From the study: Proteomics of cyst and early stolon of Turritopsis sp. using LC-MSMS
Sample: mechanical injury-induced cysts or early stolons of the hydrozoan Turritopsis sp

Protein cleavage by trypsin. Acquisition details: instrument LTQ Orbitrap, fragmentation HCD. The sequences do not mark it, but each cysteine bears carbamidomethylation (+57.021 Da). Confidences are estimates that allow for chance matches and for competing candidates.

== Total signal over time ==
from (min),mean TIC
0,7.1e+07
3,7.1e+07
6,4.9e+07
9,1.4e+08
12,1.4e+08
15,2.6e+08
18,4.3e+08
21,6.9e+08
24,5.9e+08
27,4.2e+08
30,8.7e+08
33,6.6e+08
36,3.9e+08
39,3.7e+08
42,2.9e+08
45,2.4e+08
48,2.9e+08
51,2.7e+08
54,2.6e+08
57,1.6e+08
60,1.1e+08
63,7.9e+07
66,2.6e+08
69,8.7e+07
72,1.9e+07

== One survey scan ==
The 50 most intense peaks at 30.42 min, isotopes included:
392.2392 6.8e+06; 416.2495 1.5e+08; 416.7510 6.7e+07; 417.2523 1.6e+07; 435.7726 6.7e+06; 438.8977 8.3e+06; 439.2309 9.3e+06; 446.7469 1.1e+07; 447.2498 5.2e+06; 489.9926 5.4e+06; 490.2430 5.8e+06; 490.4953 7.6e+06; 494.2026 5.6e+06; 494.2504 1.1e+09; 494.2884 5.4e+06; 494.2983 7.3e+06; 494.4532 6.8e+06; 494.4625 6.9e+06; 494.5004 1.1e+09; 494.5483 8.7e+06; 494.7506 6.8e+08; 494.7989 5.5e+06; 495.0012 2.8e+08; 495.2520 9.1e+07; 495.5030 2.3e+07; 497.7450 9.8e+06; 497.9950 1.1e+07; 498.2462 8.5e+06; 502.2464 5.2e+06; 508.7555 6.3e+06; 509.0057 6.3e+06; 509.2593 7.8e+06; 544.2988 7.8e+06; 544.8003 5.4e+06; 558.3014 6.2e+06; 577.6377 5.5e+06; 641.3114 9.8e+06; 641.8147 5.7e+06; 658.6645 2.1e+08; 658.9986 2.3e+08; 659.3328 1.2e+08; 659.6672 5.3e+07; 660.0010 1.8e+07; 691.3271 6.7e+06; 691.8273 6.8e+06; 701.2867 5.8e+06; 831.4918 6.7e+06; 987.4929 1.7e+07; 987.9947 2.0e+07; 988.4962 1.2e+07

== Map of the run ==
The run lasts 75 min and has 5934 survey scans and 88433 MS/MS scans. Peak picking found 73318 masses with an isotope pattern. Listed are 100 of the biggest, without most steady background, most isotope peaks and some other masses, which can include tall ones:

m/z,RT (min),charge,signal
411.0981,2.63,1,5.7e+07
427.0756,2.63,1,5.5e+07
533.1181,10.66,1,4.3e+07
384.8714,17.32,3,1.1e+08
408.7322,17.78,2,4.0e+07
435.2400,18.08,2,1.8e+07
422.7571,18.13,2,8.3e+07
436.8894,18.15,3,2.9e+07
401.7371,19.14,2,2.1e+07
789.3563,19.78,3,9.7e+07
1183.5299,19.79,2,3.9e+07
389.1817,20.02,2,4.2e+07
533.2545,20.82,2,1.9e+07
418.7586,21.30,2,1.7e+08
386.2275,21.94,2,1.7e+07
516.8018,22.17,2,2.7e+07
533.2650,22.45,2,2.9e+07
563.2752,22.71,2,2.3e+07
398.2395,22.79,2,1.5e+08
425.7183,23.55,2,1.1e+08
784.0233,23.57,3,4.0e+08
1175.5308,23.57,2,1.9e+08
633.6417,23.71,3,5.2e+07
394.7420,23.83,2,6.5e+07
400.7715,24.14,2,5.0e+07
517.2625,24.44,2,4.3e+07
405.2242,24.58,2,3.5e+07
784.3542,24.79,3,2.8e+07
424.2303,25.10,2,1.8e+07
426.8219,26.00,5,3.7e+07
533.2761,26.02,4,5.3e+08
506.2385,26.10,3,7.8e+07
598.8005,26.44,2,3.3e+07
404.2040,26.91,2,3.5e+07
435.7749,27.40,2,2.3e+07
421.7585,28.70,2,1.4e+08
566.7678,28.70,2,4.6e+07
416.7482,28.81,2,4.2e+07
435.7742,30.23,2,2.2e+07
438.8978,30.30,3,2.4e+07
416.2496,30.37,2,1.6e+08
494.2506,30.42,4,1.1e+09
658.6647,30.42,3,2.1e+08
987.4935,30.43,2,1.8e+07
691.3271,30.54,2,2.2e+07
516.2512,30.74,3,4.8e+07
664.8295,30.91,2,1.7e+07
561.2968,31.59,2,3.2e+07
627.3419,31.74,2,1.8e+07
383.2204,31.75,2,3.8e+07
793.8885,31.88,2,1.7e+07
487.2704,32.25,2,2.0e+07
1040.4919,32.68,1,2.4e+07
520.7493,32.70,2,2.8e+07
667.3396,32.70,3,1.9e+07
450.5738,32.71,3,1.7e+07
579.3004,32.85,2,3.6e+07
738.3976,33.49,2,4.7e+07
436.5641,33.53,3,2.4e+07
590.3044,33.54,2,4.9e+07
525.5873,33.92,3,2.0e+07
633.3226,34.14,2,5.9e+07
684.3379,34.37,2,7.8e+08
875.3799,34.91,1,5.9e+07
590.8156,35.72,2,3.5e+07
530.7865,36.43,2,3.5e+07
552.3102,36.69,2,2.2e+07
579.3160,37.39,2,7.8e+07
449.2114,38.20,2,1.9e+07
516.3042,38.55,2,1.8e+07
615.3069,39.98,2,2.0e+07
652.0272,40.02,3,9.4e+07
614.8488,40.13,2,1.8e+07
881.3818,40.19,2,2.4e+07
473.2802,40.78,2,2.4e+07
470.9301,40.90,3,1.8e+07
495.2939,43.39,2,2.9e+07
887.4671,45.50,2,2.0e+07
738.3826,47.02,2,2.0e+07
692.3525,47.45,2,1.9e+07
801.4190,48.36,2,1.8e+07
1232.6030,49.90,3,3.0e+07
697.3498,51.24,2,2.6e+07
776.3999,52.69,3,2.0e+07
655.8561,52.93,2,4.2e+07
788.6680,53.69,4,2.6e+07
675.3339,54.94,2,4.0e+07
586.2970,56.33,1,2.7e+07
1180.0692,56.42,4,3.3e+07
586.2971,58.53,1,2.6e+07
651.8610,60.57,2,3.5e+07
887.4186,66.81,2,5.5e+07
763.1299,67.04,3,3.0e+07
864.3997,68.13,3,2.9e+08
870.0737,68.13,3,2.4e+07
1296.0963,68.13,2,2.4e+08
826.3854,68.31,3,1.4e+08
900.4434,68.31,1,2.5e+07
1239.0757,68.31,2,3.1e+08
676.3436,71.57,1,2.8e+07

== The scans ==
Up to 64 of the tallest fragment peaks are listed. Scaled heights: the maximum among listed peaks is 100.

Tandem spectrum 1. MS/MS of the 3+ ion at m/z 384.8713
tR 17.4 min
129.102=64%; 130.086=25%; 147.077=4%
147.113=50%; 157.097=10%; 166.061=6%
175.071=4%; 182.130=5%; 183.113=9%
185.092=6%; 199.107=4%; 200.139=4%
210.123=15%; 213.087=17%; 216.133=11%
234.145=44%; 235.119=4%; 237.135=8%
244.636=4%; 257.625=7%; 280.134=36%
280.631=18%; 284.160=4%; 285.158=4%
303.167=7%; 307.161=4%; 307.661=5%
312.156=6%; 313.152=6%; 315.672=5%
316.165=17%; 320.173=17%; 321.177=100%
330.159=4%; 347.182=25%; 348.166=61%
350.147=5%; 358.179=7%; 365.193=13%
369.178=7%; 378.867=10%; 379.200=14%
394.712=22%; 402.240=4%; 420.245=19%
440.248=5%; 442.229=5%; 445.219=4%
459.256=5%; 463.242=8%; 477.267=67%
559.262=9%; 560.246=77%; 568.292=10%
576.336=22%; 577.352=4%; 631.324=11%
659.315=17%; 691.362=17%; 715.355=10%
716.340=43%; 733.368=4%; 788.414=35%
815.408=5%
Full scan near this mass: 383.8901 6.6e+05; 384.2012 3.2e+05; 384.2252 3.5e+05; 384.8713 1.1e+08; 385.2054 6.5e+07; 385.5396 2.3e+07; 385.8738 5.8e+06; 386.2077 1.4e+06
Peak assignments: y1 = 147.113; y2 = 234.145; y3 = 321.177; y4 = 420.245; y5 = 477.267; y6 = 576.336; y7 = 691.362; y8 = 788.414; y8(2+) = 394.712; y9(2+) = 463.242; b3 = 365.193; b7 = 733.368; y1-18 = 129.102; y1-17 = 130.086; y2-18 = 216.133; y3-18 = 303.167; y5-18 = 459.256; b2-18 = 210.123; b3-18 = 347.182; b3-17 = 348.166; b4-17 = 445.219; b5-18 = 559.262; b5-17 = 560.246; b5-18(2+) = 280.134; b6-17 = 659.315; b6-17(2+) = 330.159; b7-18 = 715.355; b7-17 = 716.340; b7-18(2+) = 358.179; b8-17 = 815.408; a2 = 200.139; p-18(3+) = 378.867; p-17(3+) = 379.200; int SS-28 = 147.077; int VG = 157.097; int SS = 175.071; int PD-28 = 185.092; int PD = 213.087; int HP = 235.119; int VH = 237.135; int PDV = 312.156; int HPD = 350.147; int PDVG = 369.178
Best candidate: QVHPDVGVSSK (confident)

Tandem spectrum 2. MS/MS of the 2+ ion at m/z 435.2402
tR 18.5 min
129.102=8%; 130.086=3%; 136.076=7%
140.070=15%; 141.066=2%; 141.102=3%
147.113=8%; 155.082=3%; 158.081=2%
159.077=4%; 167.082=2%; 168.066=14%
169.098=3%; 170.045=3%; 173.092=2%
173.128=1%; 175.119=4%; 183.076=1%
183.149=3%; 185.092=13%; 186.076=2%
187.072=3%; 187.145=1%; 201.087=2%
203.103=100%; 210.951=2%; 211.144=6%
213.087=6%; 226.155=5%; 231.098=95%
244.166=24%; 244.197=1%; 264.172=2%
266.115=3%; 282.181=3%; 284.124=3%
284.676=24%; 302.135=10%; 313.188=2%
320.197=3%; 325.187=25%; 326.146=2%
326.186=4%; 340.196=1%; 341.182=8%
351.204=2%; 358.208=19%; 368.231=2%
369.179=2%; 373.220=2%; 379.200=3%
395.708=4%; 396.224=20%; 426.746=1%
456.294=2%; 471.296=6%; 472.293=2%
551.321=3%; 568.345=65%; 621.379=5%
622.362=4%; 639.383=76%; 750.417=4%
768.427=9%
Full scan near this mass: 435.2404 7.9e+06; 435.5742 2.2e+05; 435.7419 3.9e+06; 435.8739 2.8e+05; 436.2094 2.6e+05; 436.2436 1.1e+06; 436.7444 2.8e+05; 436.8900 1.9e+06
Peak assignments: y1 = 147.113; y2 = 244.166; y3 = 358.208; y4 = 471.296; y5 = 568.345; y5(2+) = 284.676; y6 = 639.383; y6(2+) = 320.197; y7 = 768.427; b2 = 231.098; b3 = 302.135; y1-18 = 129.102; y1-17 = 130.086; y2-18 = 226.155; y3-18 = 340.196; y3-17 = 341.182; y5-17 = 551.321; y6-17 = 622.362; y7-18 = 750.417; b2-18 = 213.087; b3-18 = 284.124; a2 = 203.103; int AP-28 = 141.102; int AP = 169.098; int EA-28 = 173.092; int EA-18 = 183.076; int PL-28 = 183.149; int EA = 201.087; int PL = 211.144; int APL = 282.181; int PLN = 325.187; int APLN = 396.224
Best candidate: TEAPLNPK (confident)

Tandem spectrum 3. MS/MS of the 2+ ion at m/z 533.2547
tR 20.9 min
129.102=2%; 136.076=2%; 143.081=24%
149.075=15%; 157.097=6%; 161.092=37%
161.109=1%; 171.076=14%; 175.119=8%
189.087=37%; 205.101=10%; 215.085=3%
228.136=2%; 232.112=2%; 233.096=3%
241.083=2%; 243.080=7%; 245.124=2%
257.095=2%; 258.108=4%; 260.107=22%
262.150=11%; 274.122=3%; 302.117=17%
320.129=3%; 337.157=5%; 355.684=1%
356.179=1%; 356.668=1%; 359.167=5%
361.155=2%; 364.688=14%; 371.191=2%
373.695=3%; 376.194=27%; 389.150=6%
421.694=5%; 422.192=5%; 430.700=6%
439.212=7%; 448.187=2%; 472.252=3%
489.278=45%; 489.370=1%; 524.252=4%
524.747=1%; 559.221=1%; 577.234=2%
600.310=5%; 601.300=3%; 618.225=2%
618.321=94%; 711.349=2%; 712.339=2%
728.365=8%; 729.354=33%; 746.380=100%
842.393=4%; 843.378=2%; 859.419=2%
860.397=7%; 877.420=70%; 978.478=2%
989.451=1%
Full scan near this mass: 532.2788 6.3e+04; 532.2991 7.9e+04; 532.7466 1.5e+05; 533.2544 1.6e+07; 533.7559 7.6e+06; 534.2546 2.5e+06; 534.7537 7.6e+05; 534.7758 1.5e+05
Peak assignments: y1 = 175.119; y2 = 262.150; y3 = 376.194; y4 = 489.278; y5 = 618.321; y6 = 746.380; y6(2+) = 373.695; y7 = 877.420; y7(2+) = 439.212; b2 = 189.087; b3 = 320.129; b4 = 448.187; b5 = 577.234; y2-17 = 245.124; y3-17 = 359.167; y4-17 = 472.252; y5-18 = 600.310; y5-17 = 601.300; y6-18 = 728.365; y6-17 = 729.354; y6-18(2+) = 364.688; y7-17 = 860.397; y7-17(2+) = 430.700; b2-18 = 171.076; b3-18 = 302.117; b5-18 = 559.221; a2 = 161.092; p-18(2+) = 524.252; int TM-28 = 205.101; int TM-18 = 215.085; int LN = 228.136; int MQ-28 = 232.112; int TM = 233.096; int QE = 258.108; int MQ = 260.107; int TMQ = 361.155; int QEL = 371.191; int MQE = 389.150
Best candidate: STMQELNSR (confident)

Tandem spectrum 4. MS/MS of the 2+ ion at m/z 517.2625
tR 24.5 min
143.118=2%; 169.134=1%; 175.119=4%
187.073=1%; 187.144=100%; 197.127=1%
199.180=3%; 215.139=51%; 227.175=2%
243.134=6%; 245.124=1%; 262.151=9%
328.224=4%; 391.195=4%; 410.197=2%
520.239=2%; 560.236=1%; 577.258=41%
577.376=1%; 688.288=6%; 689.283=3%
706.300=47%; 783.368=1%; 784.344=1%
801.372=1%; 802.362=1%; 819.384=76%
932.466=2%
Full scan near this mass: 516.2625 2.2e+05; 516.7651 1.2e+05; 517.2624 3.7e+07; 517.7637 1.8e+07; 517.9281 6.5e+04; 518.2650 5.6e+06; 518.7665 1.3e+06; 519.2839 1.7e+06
Peak assignments: y1 = 175.119; y2 = 262.151; y3 = 391.195; y4 = 520.239; y5 = 577.258; y6 = 706.300; y7 = 819.384; y7(2+) = 410.197; y8 = 932.466; b2 = 215.139; b3 = 328.224; y2-17 = 245.124; y5-17 = 560.236; y6-18 = 688.288; y7-18 = 801.372; y7-17 = 802.362; b2-18 = 197.127; a2 = 187.144; int EG = 187.073; int LL-28 = 199.180; int LL = 227.175; int LE = 243.134
Best candidate: TLLEGEESR (confident)

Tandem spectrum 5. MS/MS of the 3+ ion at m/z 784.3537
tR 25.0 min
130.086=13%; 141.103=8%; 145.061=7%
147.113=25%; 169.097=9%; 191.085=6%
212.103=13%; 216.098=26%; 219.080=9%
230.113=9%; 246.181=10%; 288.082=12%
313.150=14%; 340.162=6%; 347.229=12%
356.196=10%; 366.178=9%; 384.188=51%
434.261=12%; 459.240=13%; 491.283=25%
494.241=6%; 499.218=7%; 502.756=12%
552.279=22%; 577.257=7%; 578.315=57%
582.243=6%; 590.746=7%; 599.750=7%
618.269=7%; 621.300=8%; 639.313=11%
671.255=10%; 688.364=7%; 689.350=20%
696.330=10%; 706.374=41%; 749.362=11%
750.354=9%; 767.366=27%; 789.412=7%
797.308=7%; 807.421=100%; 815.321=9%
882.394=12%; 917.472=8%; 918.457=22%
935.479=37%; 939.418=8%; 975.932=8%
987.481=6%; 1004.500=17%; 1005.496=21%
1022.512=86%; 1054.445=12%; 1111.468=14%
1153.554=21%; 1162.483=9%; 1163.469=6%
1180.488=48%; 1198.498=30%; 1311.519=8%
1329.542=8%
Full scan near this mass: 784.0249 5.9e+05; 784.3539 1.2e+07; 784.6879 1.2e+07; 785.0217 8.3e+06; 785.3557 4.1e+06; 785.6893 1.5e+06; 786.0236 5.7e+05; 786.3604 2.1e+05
Peak assignments: y1 = 147.113; y2 = 246.181; y3 = 347.229; y4 = 434.261; y5 = 491.283; y6 = 578.315; y7 = 706.374; y8 = 807.421; y9 = 935.479; y10 = 1022.512; y11 = 1153.554; b2 = 169.097; b4 = 384.188; b6 = 552.279; b7 = 639.313; b8 = 696.330; b9 = 767.366; b10 = 882.394; b11 = 939.418; b12 = 1054.445; b13 = 1111.468; b14 = 1198.498; b15 = 1329.542; y1-17 = 130.086; y7-18 = 688.364; y7-17 = 689.350; y8-18 = 789.412; y9-18 = 917.472; y9-17 = 918.457; y9-18(2+) = 459.240; y10-18 = 1004.500; y10-18(2+) = 502.756; b4-18 = 366.178; b7-18 = 621.300; b9-18 = 749.362; b14-18 = 1180.488; b15-18 = 1311.519; a2 = 141.103; a4 = 356.196; int SG = 145.061; int SM-28 = 191.085; int PN = 212.103; int NT = 216.098; int SM = 219.080; int QT = 230.113; int N(deam)GD = 288.082; int PNT = 313.150; int PASGAN(deam) = 499.218; y10-18 M+1 = 1005.496
Best candidate: APNTPASGAN(deam)GDGSMSQTQSGSTVK (confident)

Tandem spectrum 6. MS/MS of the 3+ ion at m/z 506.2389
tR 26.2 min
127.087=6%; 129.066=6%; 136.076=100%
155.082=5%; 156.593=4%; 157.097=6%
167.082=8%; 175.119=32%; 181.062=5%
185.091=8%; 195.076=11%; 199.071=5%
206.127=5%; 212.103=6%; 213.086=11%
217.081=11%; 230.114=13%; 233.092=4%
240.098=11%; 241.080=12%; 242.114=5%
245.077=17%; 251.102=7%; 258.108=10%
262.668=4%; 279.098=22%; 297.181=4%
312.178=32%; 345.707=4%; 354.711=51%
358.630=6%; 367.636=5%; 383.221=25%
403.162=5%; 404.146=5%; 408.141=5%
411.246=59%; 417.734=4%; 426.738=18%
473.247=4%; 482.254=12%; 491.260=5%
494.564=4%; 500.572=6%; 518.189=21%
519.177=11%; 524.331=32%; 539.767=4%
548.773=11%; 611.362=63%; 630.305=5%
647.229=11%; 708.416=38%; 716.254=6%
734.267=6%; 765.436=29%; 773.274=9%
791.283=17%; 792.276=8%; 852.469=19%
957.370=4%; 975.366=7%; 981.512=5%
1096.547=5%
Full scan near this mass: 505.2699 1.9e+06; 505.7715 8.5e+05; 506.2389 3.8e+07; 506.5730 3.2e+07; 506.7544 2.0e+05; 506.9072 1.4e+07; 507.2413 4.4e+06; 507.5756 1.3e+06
Peak assignments: y1 = 175.119; y2 = 312.178; y2(2+) = 156.593; y3 = 411.246; y3(2+) = 206.127; y4 = 524.331; y4(2+) = 262.668; y5 = 611.362; y6 = 708.416; y6(2+) = 354.711; y7 = 765.436; y7(2+) = 383.221; y8 = 852.469; y8(2+) = 426.738; y9 = 981.512; y9(2+) = 491.260; y10 = 1096.547; y10(2+) = 548.773; y11(2+) = 630.305; b2 = 258.108; y5-18(2+) = 297.181; y6-18(2+) = 345.707; y8-18(2+) = 417.734; y9-18(2+) = 482.254; y10-18(2+) = 539.767; b2-18 = 240.098; b2-17 = 241.080; b3-18 = 403.162; b3-17 = 404.146; b4-18 = 518.189; b4-17 = 519.177; b5-18 = 647.229; b6-18 = 734.267; b7-18 = 791.283; b7-17 = 792.276; b9-18 = 975.366; a2 = 230.114; int GP-28 = 127.087; int GP = 155.082; int PS-28 = 157.097; int PS-18 = 167.082; int PS = 185.091; int ES-18 = 199.071; int ES = 217.081; int SGP = 242.114; int DE = 245.077; int YD-28 = 251.102; int YD = 279.098; int EYD = 408.141; Y immonium = 136.076
Best candidate: QEYDESGPSIVHR (confident)

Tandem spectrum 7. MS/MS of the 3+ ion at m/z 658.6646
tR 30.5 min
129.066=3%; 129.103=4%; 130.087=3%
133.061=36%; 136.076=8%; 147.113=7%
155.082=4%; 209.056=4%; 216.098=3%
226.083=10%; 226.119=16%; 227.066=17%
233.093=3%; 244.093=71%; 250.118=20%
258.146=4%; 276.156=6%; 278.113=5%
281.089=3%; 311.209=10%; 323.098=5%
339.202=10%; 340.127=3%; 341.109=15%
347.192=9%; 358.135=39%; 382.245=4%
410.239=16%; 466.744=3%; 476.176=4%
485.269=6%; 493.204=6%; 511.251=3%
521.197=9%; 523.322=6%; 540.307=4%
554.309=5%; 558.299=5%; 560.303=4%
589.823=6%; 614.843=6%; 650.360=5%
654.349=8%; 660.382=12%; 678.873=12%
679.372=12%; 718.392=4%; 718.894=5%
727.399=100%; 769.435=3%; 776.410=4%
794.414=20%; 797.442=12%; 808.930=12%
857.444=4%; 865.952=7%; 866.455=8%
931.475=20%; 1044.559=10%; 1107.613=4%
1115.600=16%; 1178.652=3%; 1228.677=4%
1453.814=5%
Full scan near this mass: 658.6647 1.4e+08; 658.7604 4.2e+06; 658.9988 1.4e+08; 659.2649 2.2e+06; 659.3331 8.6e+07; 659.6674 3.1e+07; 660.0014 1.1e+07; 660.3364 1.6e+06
Peak assignments: y1 = 147.113; y2 = 276.156; y3 = 347.192; y5 = 560.303; y7 = 794.414; y8 = 931.475; y9 = 1044.559; y10 = 1115.600; y10(2+) = 558.299; y11 = 1228.677; y11(2+) = 614.843; y12(2+) = 650.360; y13(2+) = 678.873; y14(2+) = 727.399; y15(2+) = 808.930; y16(2+) = 865.952; b2 = 244.093; b3 = 358.135; b4 = 521.197; y1-18 = 129.103; y1-17 = 130.087; y2-18 = 258.146; y7-18 = 776.410; y14-18(2+) = 718.392; y16-17(2+) = 857.444; b2-18 = 226.083; b2-17 = 227.066; b3-18 = 340.127; b3-17 = 341.109; a2 = 216.098; a4 = 493.204; int GA = 129.066; int PG = 155.082; int PGA = 226.119; int NY-28 = 250.118; int NY = 278.113; int PGAI = 339.202; int PGAIA = 410.239; int PNVAE = 511.251; int PGAIAI = 523.322; Y immonium = 136.076; y13(2+) M+1 = 679.372; y14-18(2+) M+1 = 718.894; y16(2+) M+1 = 866.455
Best candidate: DQNYPGAIAIHHPNVAEK (confident)

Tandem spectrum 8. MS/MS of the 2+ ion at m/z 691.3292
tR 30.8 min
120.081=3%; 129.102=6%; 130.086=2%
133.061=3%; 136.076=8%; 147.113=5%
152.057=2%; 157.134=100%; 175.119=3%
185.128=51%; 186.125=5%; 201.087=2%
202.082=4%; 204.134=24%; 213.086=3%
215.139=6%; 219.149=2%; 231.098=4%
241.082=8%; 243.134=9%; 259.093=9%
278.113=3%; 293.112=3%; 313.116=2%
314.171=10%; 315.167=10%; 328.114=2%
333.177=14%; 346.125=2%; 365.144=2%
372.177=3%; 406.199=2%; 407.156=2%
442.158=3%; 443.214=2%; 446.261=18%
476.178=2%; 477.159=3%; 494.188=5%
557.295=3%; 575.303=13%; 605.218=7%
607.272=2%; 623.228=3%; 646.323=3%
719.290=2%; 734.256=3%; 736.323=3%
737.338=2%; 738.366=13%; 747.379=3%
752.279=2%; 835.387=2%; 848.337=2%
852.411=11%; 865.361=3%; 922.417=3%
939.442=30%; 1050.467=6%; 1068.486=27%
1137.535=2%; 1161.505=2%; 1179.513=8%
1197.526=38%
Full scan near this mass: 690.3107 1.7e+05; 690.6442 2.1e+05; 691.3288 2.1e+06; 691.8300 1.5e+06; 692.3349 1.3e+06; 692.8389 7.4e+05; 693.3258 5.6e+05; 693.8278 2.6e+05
Peak assignments: y1 = 147.113; y2 = 204.134; y3 = 333.177; y4 = 446.261; y5 = 575.303; y6 = 738.366; y7 = 852.411; y8 = 939.442; y9 = 1068.486; y10 = 1197.526; b2 = 185.128; b3 = 314.171; b4 = 443.214; y1-18 = 129.102; y1-17 = 130.086; y2-18 = 186.125; y3-18 = 315.167; y5-18 = 557.295; y7-17 = 835.387; y8-17 = 922.417; y9-18 = 1050.467; y10-18 = 1179.513; b10-17 = 1161.505; a2 = 157.134; int SN = 202.082; int LE-28 = 215.139; int EE-28 = 231.098; int EE-18 = 241.082; int LE = 243.134; int EE = 259.093; int NY = 278.113; int YE = 293.112; int EES-18 = 328.114; int EES = 346.125; int SNY = 365.144; int LEE = 372.177; int YEL = 406.199; int NYE = 407.156; int ESNY = 494.188; Y immonium = 136.076
Best candidate: ALEESNYELEGK (confident)

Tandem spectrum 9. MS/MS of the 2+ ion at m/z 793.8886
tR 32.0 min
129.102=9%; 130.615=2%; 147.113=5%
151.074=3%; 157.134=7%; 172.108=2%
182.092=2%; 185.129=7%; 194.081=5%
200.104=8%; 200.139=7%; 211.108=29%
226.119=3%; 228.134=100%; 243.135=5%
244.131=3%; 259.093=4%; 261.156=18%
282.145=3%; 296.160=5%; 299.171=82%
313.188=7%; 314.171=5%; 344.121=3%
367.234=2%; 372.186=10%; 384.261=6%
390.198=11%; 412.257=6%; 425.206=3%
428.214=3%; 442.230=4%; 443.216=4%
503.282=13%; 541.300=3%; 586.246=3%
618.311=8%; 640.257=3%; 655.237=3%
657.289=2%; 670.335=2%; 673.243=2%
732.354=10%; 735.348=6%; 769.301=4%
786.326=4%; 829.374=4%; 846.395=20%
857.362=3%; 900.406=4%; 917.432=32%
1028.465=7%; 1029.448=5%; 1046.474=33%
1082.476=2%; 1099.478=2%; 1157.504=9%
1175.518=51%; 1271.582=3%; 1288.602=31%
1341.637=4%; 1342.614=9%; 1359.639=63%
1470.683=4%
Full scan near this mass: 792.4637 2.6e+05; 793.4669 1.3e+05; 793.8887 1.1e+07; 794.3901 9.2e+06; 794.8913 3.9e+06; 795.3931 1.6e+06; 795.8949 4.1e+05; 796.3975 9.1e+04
Peak assignments: y1 = 147.113; y2 = 261.156; y3 = 390.198; y4 = 503.282; y5 = 618.311; y6 = 732.354; y7 = 846.395; y8 = 917.432; y9 = 1046.474; y10 = 1175.518; y11 = 1288.602; y12 = 1359.639; b2 = 228.134; b3 = 299.171; b4 = 412.257; b5 = 541.300; b6 = 670.335; y1-18 = 129.102; y2-17 = 244.131; y3-18 = 372.186; y7-17 = 829.374; y8-17 = 900.406; y9-18 = 1028.465; y9-17 = 1029.448; y10-18 = 1157.504; y11-17 = 1271.582; y12-18 = 1341.637; y12-17 = 1342.614; y13-17 = 1470.683; y13-18(2+) = 735.348; b2-17 = 211.108; b3-17 = 282.145; a2 = 200.139; a4 = 384.261; int AL-28 = 157.134; int QA-28 = 172.108; int AL = 185.129; int QA = 200.104; int LE = 243.135; int EE = 259.093; int ALE-18 = 296.160; int QAL = 313.188; int ALE = 314.171; int NND = 344.121; int QALE = 442.230; int ALEE = 443.216
Best candidate: VQALEEANNDLENK (confident)

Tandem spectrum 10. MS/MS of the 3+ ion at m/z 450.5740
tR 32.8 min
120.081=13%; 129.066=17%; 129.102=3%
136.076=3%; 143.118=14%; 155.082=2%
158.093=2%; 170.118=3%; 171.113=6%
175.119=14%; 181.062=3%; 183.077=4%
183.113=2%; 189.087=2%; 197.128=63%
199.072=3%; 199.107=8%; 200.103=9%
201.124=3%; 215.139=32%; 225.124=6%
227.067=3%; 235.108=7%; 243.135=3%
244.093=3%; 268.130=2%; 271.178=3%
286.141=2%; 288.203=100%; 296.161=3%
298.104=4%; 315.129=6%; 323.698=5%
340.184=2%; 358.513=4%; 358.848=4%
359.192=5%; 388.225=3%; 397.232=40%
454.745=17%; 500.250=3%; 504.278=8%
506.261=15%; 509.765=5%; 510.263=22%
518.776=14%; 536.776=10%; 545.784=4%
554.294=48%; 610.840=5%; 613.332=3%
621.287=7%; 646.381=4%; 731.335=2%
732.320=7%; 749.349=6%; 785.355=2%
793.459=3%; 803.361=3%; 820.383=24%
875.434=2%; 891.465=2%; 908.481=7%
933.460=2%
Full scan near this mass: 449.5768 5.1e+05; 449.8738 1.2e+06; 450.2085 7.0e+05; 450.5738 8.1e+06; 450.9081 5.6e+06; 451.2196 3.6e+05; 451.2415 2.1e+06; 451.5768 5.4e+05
Peak assignments: y1 = 175.119; y2 = 288.203; y4 = 504.278; y5(2+) = 323.698; y6 = 793.459; y6(2+) = 397.232; y7 = 908.481; y7(2+) = 454.745; y8(2+) = 518.776; y9(2+) = 554.294; y10(2+) = 610.840; b2 = 243.135; y1-17 = 158.093; y2-17 = 271.178; y6-18(2+) = 388.225; y7-17 = 891.465; y8-18(2+) = 509.765; y8-17(2+) = 510.263; y9-17(2+) = 545.784; b2-18 = 225.124; b3-18 = 296.161; a2 = 215.139; int AQ = 200.103; int QD = 244.093; int AQD = 315.129; int K(me)TD = 359.192; int DFK(me)T = 506.261; F immonium = 120.081
Best candidate: EIAQDFK(me)TDLR (likely); EIAQDFKTD(me)LR (unlikely)

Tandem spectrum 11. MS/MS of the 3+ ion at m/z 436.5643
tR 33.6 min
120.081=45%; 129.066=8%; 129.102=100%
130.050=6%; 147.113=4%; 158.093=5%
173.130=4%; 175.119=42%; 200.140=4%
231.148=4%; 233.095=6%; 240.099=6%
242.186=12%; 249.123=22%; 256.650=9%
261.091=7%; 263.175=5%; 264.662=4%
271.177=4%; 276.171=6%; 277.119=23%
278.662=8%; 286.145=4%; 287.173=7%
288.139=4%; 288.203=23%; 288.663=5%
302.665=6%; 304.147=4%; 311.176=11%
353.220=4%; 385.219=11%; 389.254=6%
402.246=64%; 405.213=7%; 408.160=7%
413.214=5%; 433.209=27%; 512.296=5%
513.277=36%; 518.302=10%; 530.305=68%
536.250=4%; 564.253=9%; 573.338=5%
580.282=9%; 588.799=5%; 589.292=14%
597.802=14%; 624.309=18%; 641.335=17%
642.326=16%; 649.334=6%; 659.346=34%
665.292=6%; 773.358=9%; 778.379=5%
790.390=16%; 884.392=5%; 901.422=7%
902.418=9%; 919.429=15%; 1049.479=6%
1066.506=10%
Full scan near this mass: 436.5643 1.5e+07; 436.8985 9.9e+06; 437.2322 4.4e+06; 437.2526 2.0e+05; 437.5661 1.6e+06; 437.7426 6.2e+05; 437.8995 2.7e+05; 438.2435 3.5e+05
Peak assignments: y1 = 175.119; y2 = 288.203; y3 = 402.246; y4 = 530.305; y5 = 659.346; y6 = 790.390; y7 = 919.429; y8 = 1066.506; y9(2+) = 597.802; b2 = 242.186; b3 = 389.254; b4 = 518.302; b5 = 649.334; b6 = 778.379; y1-17 = 158.093; y2-17 = 271.177; y3-17 = 385.219; y4-18 = 512.296; y4-17 = 513.277; y5-18 = 641.335; y5-17 = 642.326; y6-17 = 773.358; y7-18 = 901.422; y8-17 = 1049.479; y9-18(2+) = 588.799; y9-17(2+) = 589.292; int EM-28 = 233.095; int FE-28 = 249.123; int EM = 261.091; int KF = 276.171; int FE = 277.119; int KFE = 405.213; int FEM = 408.160; int KFEM = 536.250; F immonium = 120.081
Best candidate: IKFEMEQNLR (confident)

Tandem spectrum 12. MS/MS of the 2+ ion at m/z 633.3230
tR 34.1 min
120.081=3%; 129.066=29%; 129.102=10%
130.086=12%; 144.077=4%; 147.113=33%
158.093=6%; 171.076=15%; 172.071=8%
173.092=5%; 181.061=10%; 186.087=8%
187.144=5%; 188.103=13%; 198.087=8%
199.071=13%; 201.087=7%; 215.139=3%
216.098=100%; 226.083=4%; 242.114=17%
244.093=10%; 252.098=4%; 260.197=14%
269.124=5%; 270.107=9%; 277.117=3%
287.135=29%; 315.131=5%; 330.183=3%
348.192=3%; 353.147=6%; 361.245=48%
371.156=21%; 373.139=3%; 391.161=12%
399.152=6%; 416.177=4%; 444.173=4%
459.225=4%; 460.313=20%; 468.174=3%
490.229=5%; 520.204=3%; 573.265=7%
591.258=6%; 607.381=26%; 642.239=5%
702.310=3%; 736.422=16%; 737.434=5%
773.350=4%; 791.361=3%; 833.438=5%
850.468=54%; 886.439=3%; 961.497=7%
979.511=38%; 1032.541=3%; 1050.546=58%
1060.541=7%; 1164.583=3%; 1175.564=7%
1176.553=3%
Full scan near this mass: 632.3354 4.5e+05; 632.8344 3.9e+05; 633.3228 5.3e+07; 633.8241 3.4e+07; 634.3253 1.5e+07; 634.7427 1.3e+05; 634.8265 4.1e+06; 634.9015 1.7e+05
Peak assignments: y1 = 147.113; y2 = 260.197; y3 = 361.245; y4 = 460.313; y5 = 607.381; y6 = 736.422; y7 = 850.468; y8 = 979.511; y9 = 1050.546; y10 = 1164.583; b2 = 216.098; b3 = 287.135; b4 = 416.177; y1-18 = 129.102; y1-17 = 130.086; y7-17 = 833.438; y8-18 = 961.497; y9-18 = 1032.541; b2-18 = 198.087; b2-17 = 199.071; b3-18 = 269.124; b3-17 = 270.107; b4-17 = 399.152; b6-17 = 642.239; a2 = 188.103; int NA-28 = 158.093; int AE-28 = 173.092; int NA = 186.087; int TI-28 = 187.144; int AE = 201.087; int TI = 215.139; int EN-18 = 226.083; int EN = 244.093; int EF = 277.117; int NAE = 315.131; int FVT-18 = 330.183; int FVT = 348.192; int NEF = 391.161; int AENE = 444.173; int NEFV = 490.229; int ENEF = 520.204; F immonium = 120.081
Best candidate: TNAENEFVTIK (confident)

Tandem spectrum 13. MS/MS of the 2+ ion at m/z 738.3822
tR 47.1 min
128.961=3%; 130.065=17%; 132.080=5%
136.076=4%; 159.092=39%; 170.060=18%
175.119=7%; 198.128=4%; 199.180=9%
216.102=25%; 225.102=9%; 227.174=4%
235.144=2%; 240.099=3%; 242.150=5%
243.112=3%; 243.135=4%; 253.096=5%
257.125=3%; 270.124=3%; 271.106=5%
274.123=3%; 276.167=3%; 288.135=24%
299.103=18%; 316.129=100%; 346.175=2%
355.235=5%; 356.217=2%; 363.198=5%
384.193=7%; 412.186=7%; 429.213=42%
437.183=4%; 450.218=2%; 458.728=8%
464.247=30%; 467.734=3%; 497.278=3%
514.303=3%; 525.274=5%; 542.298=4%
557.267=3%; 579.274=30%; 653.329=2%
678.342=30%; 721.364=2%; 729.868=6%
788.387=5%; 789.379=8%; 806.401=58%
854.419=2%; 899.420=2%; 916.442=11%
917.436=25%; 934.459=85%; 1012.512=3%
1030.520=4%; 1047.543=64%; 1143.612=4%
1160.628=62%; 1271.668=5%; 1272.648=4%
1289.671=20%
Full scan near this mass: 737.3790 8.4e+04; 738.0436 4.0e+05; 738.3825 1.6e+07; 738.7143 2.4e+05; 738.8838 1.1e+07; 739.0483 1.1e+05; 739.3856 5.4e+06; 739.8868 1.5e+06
Peak assignments: y1 = 175.119; y2 = 276.167; y3 = 363.198; y4 = 464.247; y5 = 579.274; y6 = 678.342; y7 = 806.401; y8 = 934.459; y8(2+) = 467.734; y9 = 1047.543; y10 = 1160.628; y11 = 1289.671; b2 = 316.129; b3 = 429.213; b4 = 542.298; b8 = 1012.512; y3-17 = 346.175; y7-18 = 788.387; y7-17 = 789.379; y8-18 = 916.442; y8-17 = 917.436; y8-18(2+) = 458.728; y9-17 = 1030.520; y10-17 = 1143.612; y11-18 = 1271.668; y11-17 = 1272.648; b5-17 = 653.329; a2 = 288.135; a4 = 514.303; p-17(2+) = 729.868; int LL-28 = 199.180; int LL = 227.174; int LQ = 242.150; int EL = 243.135; int QQ = 257.125; int LLQ = 355.235; int ELL = 356.217; W immonium = 159.092
Best candidate: WELLQQVDTSTR (confident)

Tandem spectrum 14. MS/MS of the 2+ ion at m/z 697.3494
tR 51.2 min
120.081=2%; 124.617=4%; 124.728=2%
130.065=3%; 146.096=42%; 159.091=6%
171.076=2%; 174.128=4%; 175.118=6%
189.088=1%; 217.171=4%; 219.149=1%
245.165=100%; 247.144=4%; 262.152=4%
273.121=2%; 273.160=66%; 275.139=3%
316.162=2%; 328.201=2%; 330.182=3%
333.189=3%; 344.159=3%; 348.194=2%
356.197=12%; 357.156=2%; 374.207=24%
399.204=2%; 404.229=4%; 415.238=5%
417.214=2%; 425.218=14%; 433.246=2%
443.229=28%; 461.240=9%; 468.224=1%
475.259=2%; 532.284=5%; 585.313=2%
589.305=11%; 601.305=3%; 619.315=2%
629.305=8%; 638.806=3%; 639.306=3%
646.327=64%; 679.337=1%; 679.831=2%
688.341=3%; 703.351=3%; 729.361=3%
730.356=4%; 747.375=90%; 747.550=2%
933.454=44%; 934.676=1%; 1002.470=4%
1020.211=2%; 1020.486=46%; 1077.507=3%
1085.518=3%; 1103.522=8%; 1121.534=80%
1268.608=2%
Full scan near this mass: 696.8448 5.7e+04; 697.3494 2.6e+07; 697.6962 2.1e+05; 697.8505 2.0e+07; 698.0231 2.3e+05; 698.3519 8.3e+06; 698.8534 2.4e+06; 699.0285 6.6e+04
Peak assignments: y1 = 175.118; y2 = 262.152; y3 = 333.189; y4 = 404.229; y5 = 475.259; y6 = 532.284; y7 = 589.305; y8 = 646.327; y9 = 747.375; y10 = 933.454; y11 = 1020.486; y12 = 1121.534; y13 = 1268.608; b2 = 273.160; b3 = 374.207; b4 = 461.240; y3-17 = 316.162; y9-18 = 729.361; y11-18 = 1002.470; y12-18 = 1103.522; b3-18 = 356.197; b4-18 = 443.229; b5-18 = 629.305; b6-18 = 730.356; a2 = 245.165; a4 = 433.246; p-18(2+) = 688.341; int TS-18 = 171.076; int TS = 189.088; int TGGG = 273.121; F immonium = 120.081; W immonium = 159.091
Best candidate: (+26)-VFTSWTGGGAAASR (likely)

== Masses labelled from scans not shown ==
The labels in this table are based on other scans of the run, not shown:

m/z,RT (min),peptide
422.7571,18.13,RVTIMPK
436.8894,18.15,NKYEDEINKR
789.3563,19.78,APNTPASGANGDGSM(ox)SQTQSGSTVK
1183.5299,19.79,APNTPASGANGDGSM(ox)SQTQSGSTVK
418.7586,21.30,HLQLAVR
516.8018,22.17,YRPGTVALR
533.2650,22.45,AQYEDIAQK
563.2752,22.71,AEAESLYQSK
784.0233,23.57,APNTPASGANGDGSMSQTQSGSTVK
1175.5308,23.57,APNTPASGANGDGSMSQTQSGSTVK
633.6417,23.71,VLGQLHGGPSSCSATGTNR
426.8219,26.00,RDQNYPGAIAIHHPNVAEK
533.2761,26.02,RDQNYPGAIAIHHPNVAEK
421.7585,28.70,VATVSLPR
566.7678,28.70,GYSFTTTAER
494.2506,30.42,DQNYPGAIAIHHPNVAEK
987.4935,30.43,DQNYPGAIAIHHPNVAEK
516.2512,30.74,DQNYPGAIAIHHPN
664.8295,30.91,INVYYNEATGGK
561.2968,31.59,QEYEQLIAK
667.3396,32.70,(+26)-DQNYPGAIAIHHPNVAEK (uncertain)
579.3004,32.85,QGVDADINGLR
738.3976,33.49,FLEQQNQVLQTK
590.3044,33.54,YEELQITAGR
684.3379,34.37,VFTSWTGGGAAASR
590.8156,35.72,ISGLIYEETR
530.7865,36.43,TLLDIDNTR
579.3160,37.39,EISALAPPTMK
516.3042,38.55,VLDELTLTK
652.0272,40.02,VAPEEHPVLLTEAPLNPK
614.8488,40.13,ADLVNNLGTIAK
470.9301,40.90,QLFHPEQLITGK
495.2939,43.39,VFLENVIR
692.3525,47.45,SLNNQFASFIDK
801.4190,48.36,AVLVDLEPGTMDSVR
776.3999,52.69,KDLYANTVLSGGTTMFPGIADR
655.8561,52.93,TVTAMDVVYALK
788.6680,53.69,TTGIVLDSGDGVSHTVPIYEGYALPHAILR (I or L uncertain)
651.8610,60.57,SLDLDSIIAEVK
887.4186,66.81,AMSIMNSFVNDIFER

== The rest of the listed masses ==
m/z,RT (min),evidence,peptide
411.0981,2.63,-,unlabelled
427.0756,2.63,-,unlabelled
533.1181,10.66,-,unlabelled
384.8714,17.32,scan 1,QVHPDVGVSSK
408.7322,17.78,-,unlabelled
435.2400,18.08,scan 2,TEAPLNPK
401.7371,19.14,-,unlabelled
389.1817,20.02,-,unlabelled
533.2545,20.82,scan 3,STMQELNSR
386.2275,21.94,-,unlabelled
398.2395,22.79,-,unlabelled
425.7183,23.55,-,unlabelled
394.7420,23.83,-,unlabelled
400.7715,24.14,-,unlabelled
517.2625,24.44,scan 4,TLLEGEESR
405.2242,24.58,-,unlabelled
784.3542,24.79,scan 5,APNTPASGAN(deam)GDGSMSQTQSGSTVK
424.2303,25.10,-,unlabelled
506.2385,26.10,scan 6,QEYDESGPSIVHR
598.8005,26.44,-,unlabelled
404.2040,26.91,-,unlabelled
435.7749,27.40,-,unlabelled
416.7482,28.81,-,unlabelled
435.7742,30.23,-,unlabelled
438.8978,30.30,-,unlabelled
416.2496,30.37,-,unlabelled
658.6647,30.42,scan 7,DQNYPGAIAIHHPNVAEK
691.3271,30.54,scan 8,ALEESNYELEGK
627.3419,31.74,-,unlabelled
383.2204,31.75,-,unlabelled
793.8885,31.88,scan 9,VQALEEANNDLENK
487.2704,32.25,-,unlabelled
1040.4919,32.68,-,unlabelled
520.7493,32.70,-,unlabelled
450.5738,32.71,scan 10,EIAQDFK(me)TDLR (site uncertain)
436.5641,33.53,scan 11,IKFEMEQNLR
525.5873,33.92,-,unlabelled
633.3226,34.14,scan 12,TNAENEFVTIK
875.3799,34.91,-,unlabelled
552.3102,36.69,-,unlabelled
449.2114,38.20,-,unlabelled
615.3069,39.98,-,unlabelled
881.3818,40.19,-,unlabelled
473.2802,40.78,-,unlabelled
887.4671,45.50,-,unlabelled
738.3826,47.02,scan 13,WELLQQVDTSTR
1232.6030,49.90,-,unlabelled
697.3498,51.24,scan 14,(+26)-VFTSWTGGGAAASR (uncertain)
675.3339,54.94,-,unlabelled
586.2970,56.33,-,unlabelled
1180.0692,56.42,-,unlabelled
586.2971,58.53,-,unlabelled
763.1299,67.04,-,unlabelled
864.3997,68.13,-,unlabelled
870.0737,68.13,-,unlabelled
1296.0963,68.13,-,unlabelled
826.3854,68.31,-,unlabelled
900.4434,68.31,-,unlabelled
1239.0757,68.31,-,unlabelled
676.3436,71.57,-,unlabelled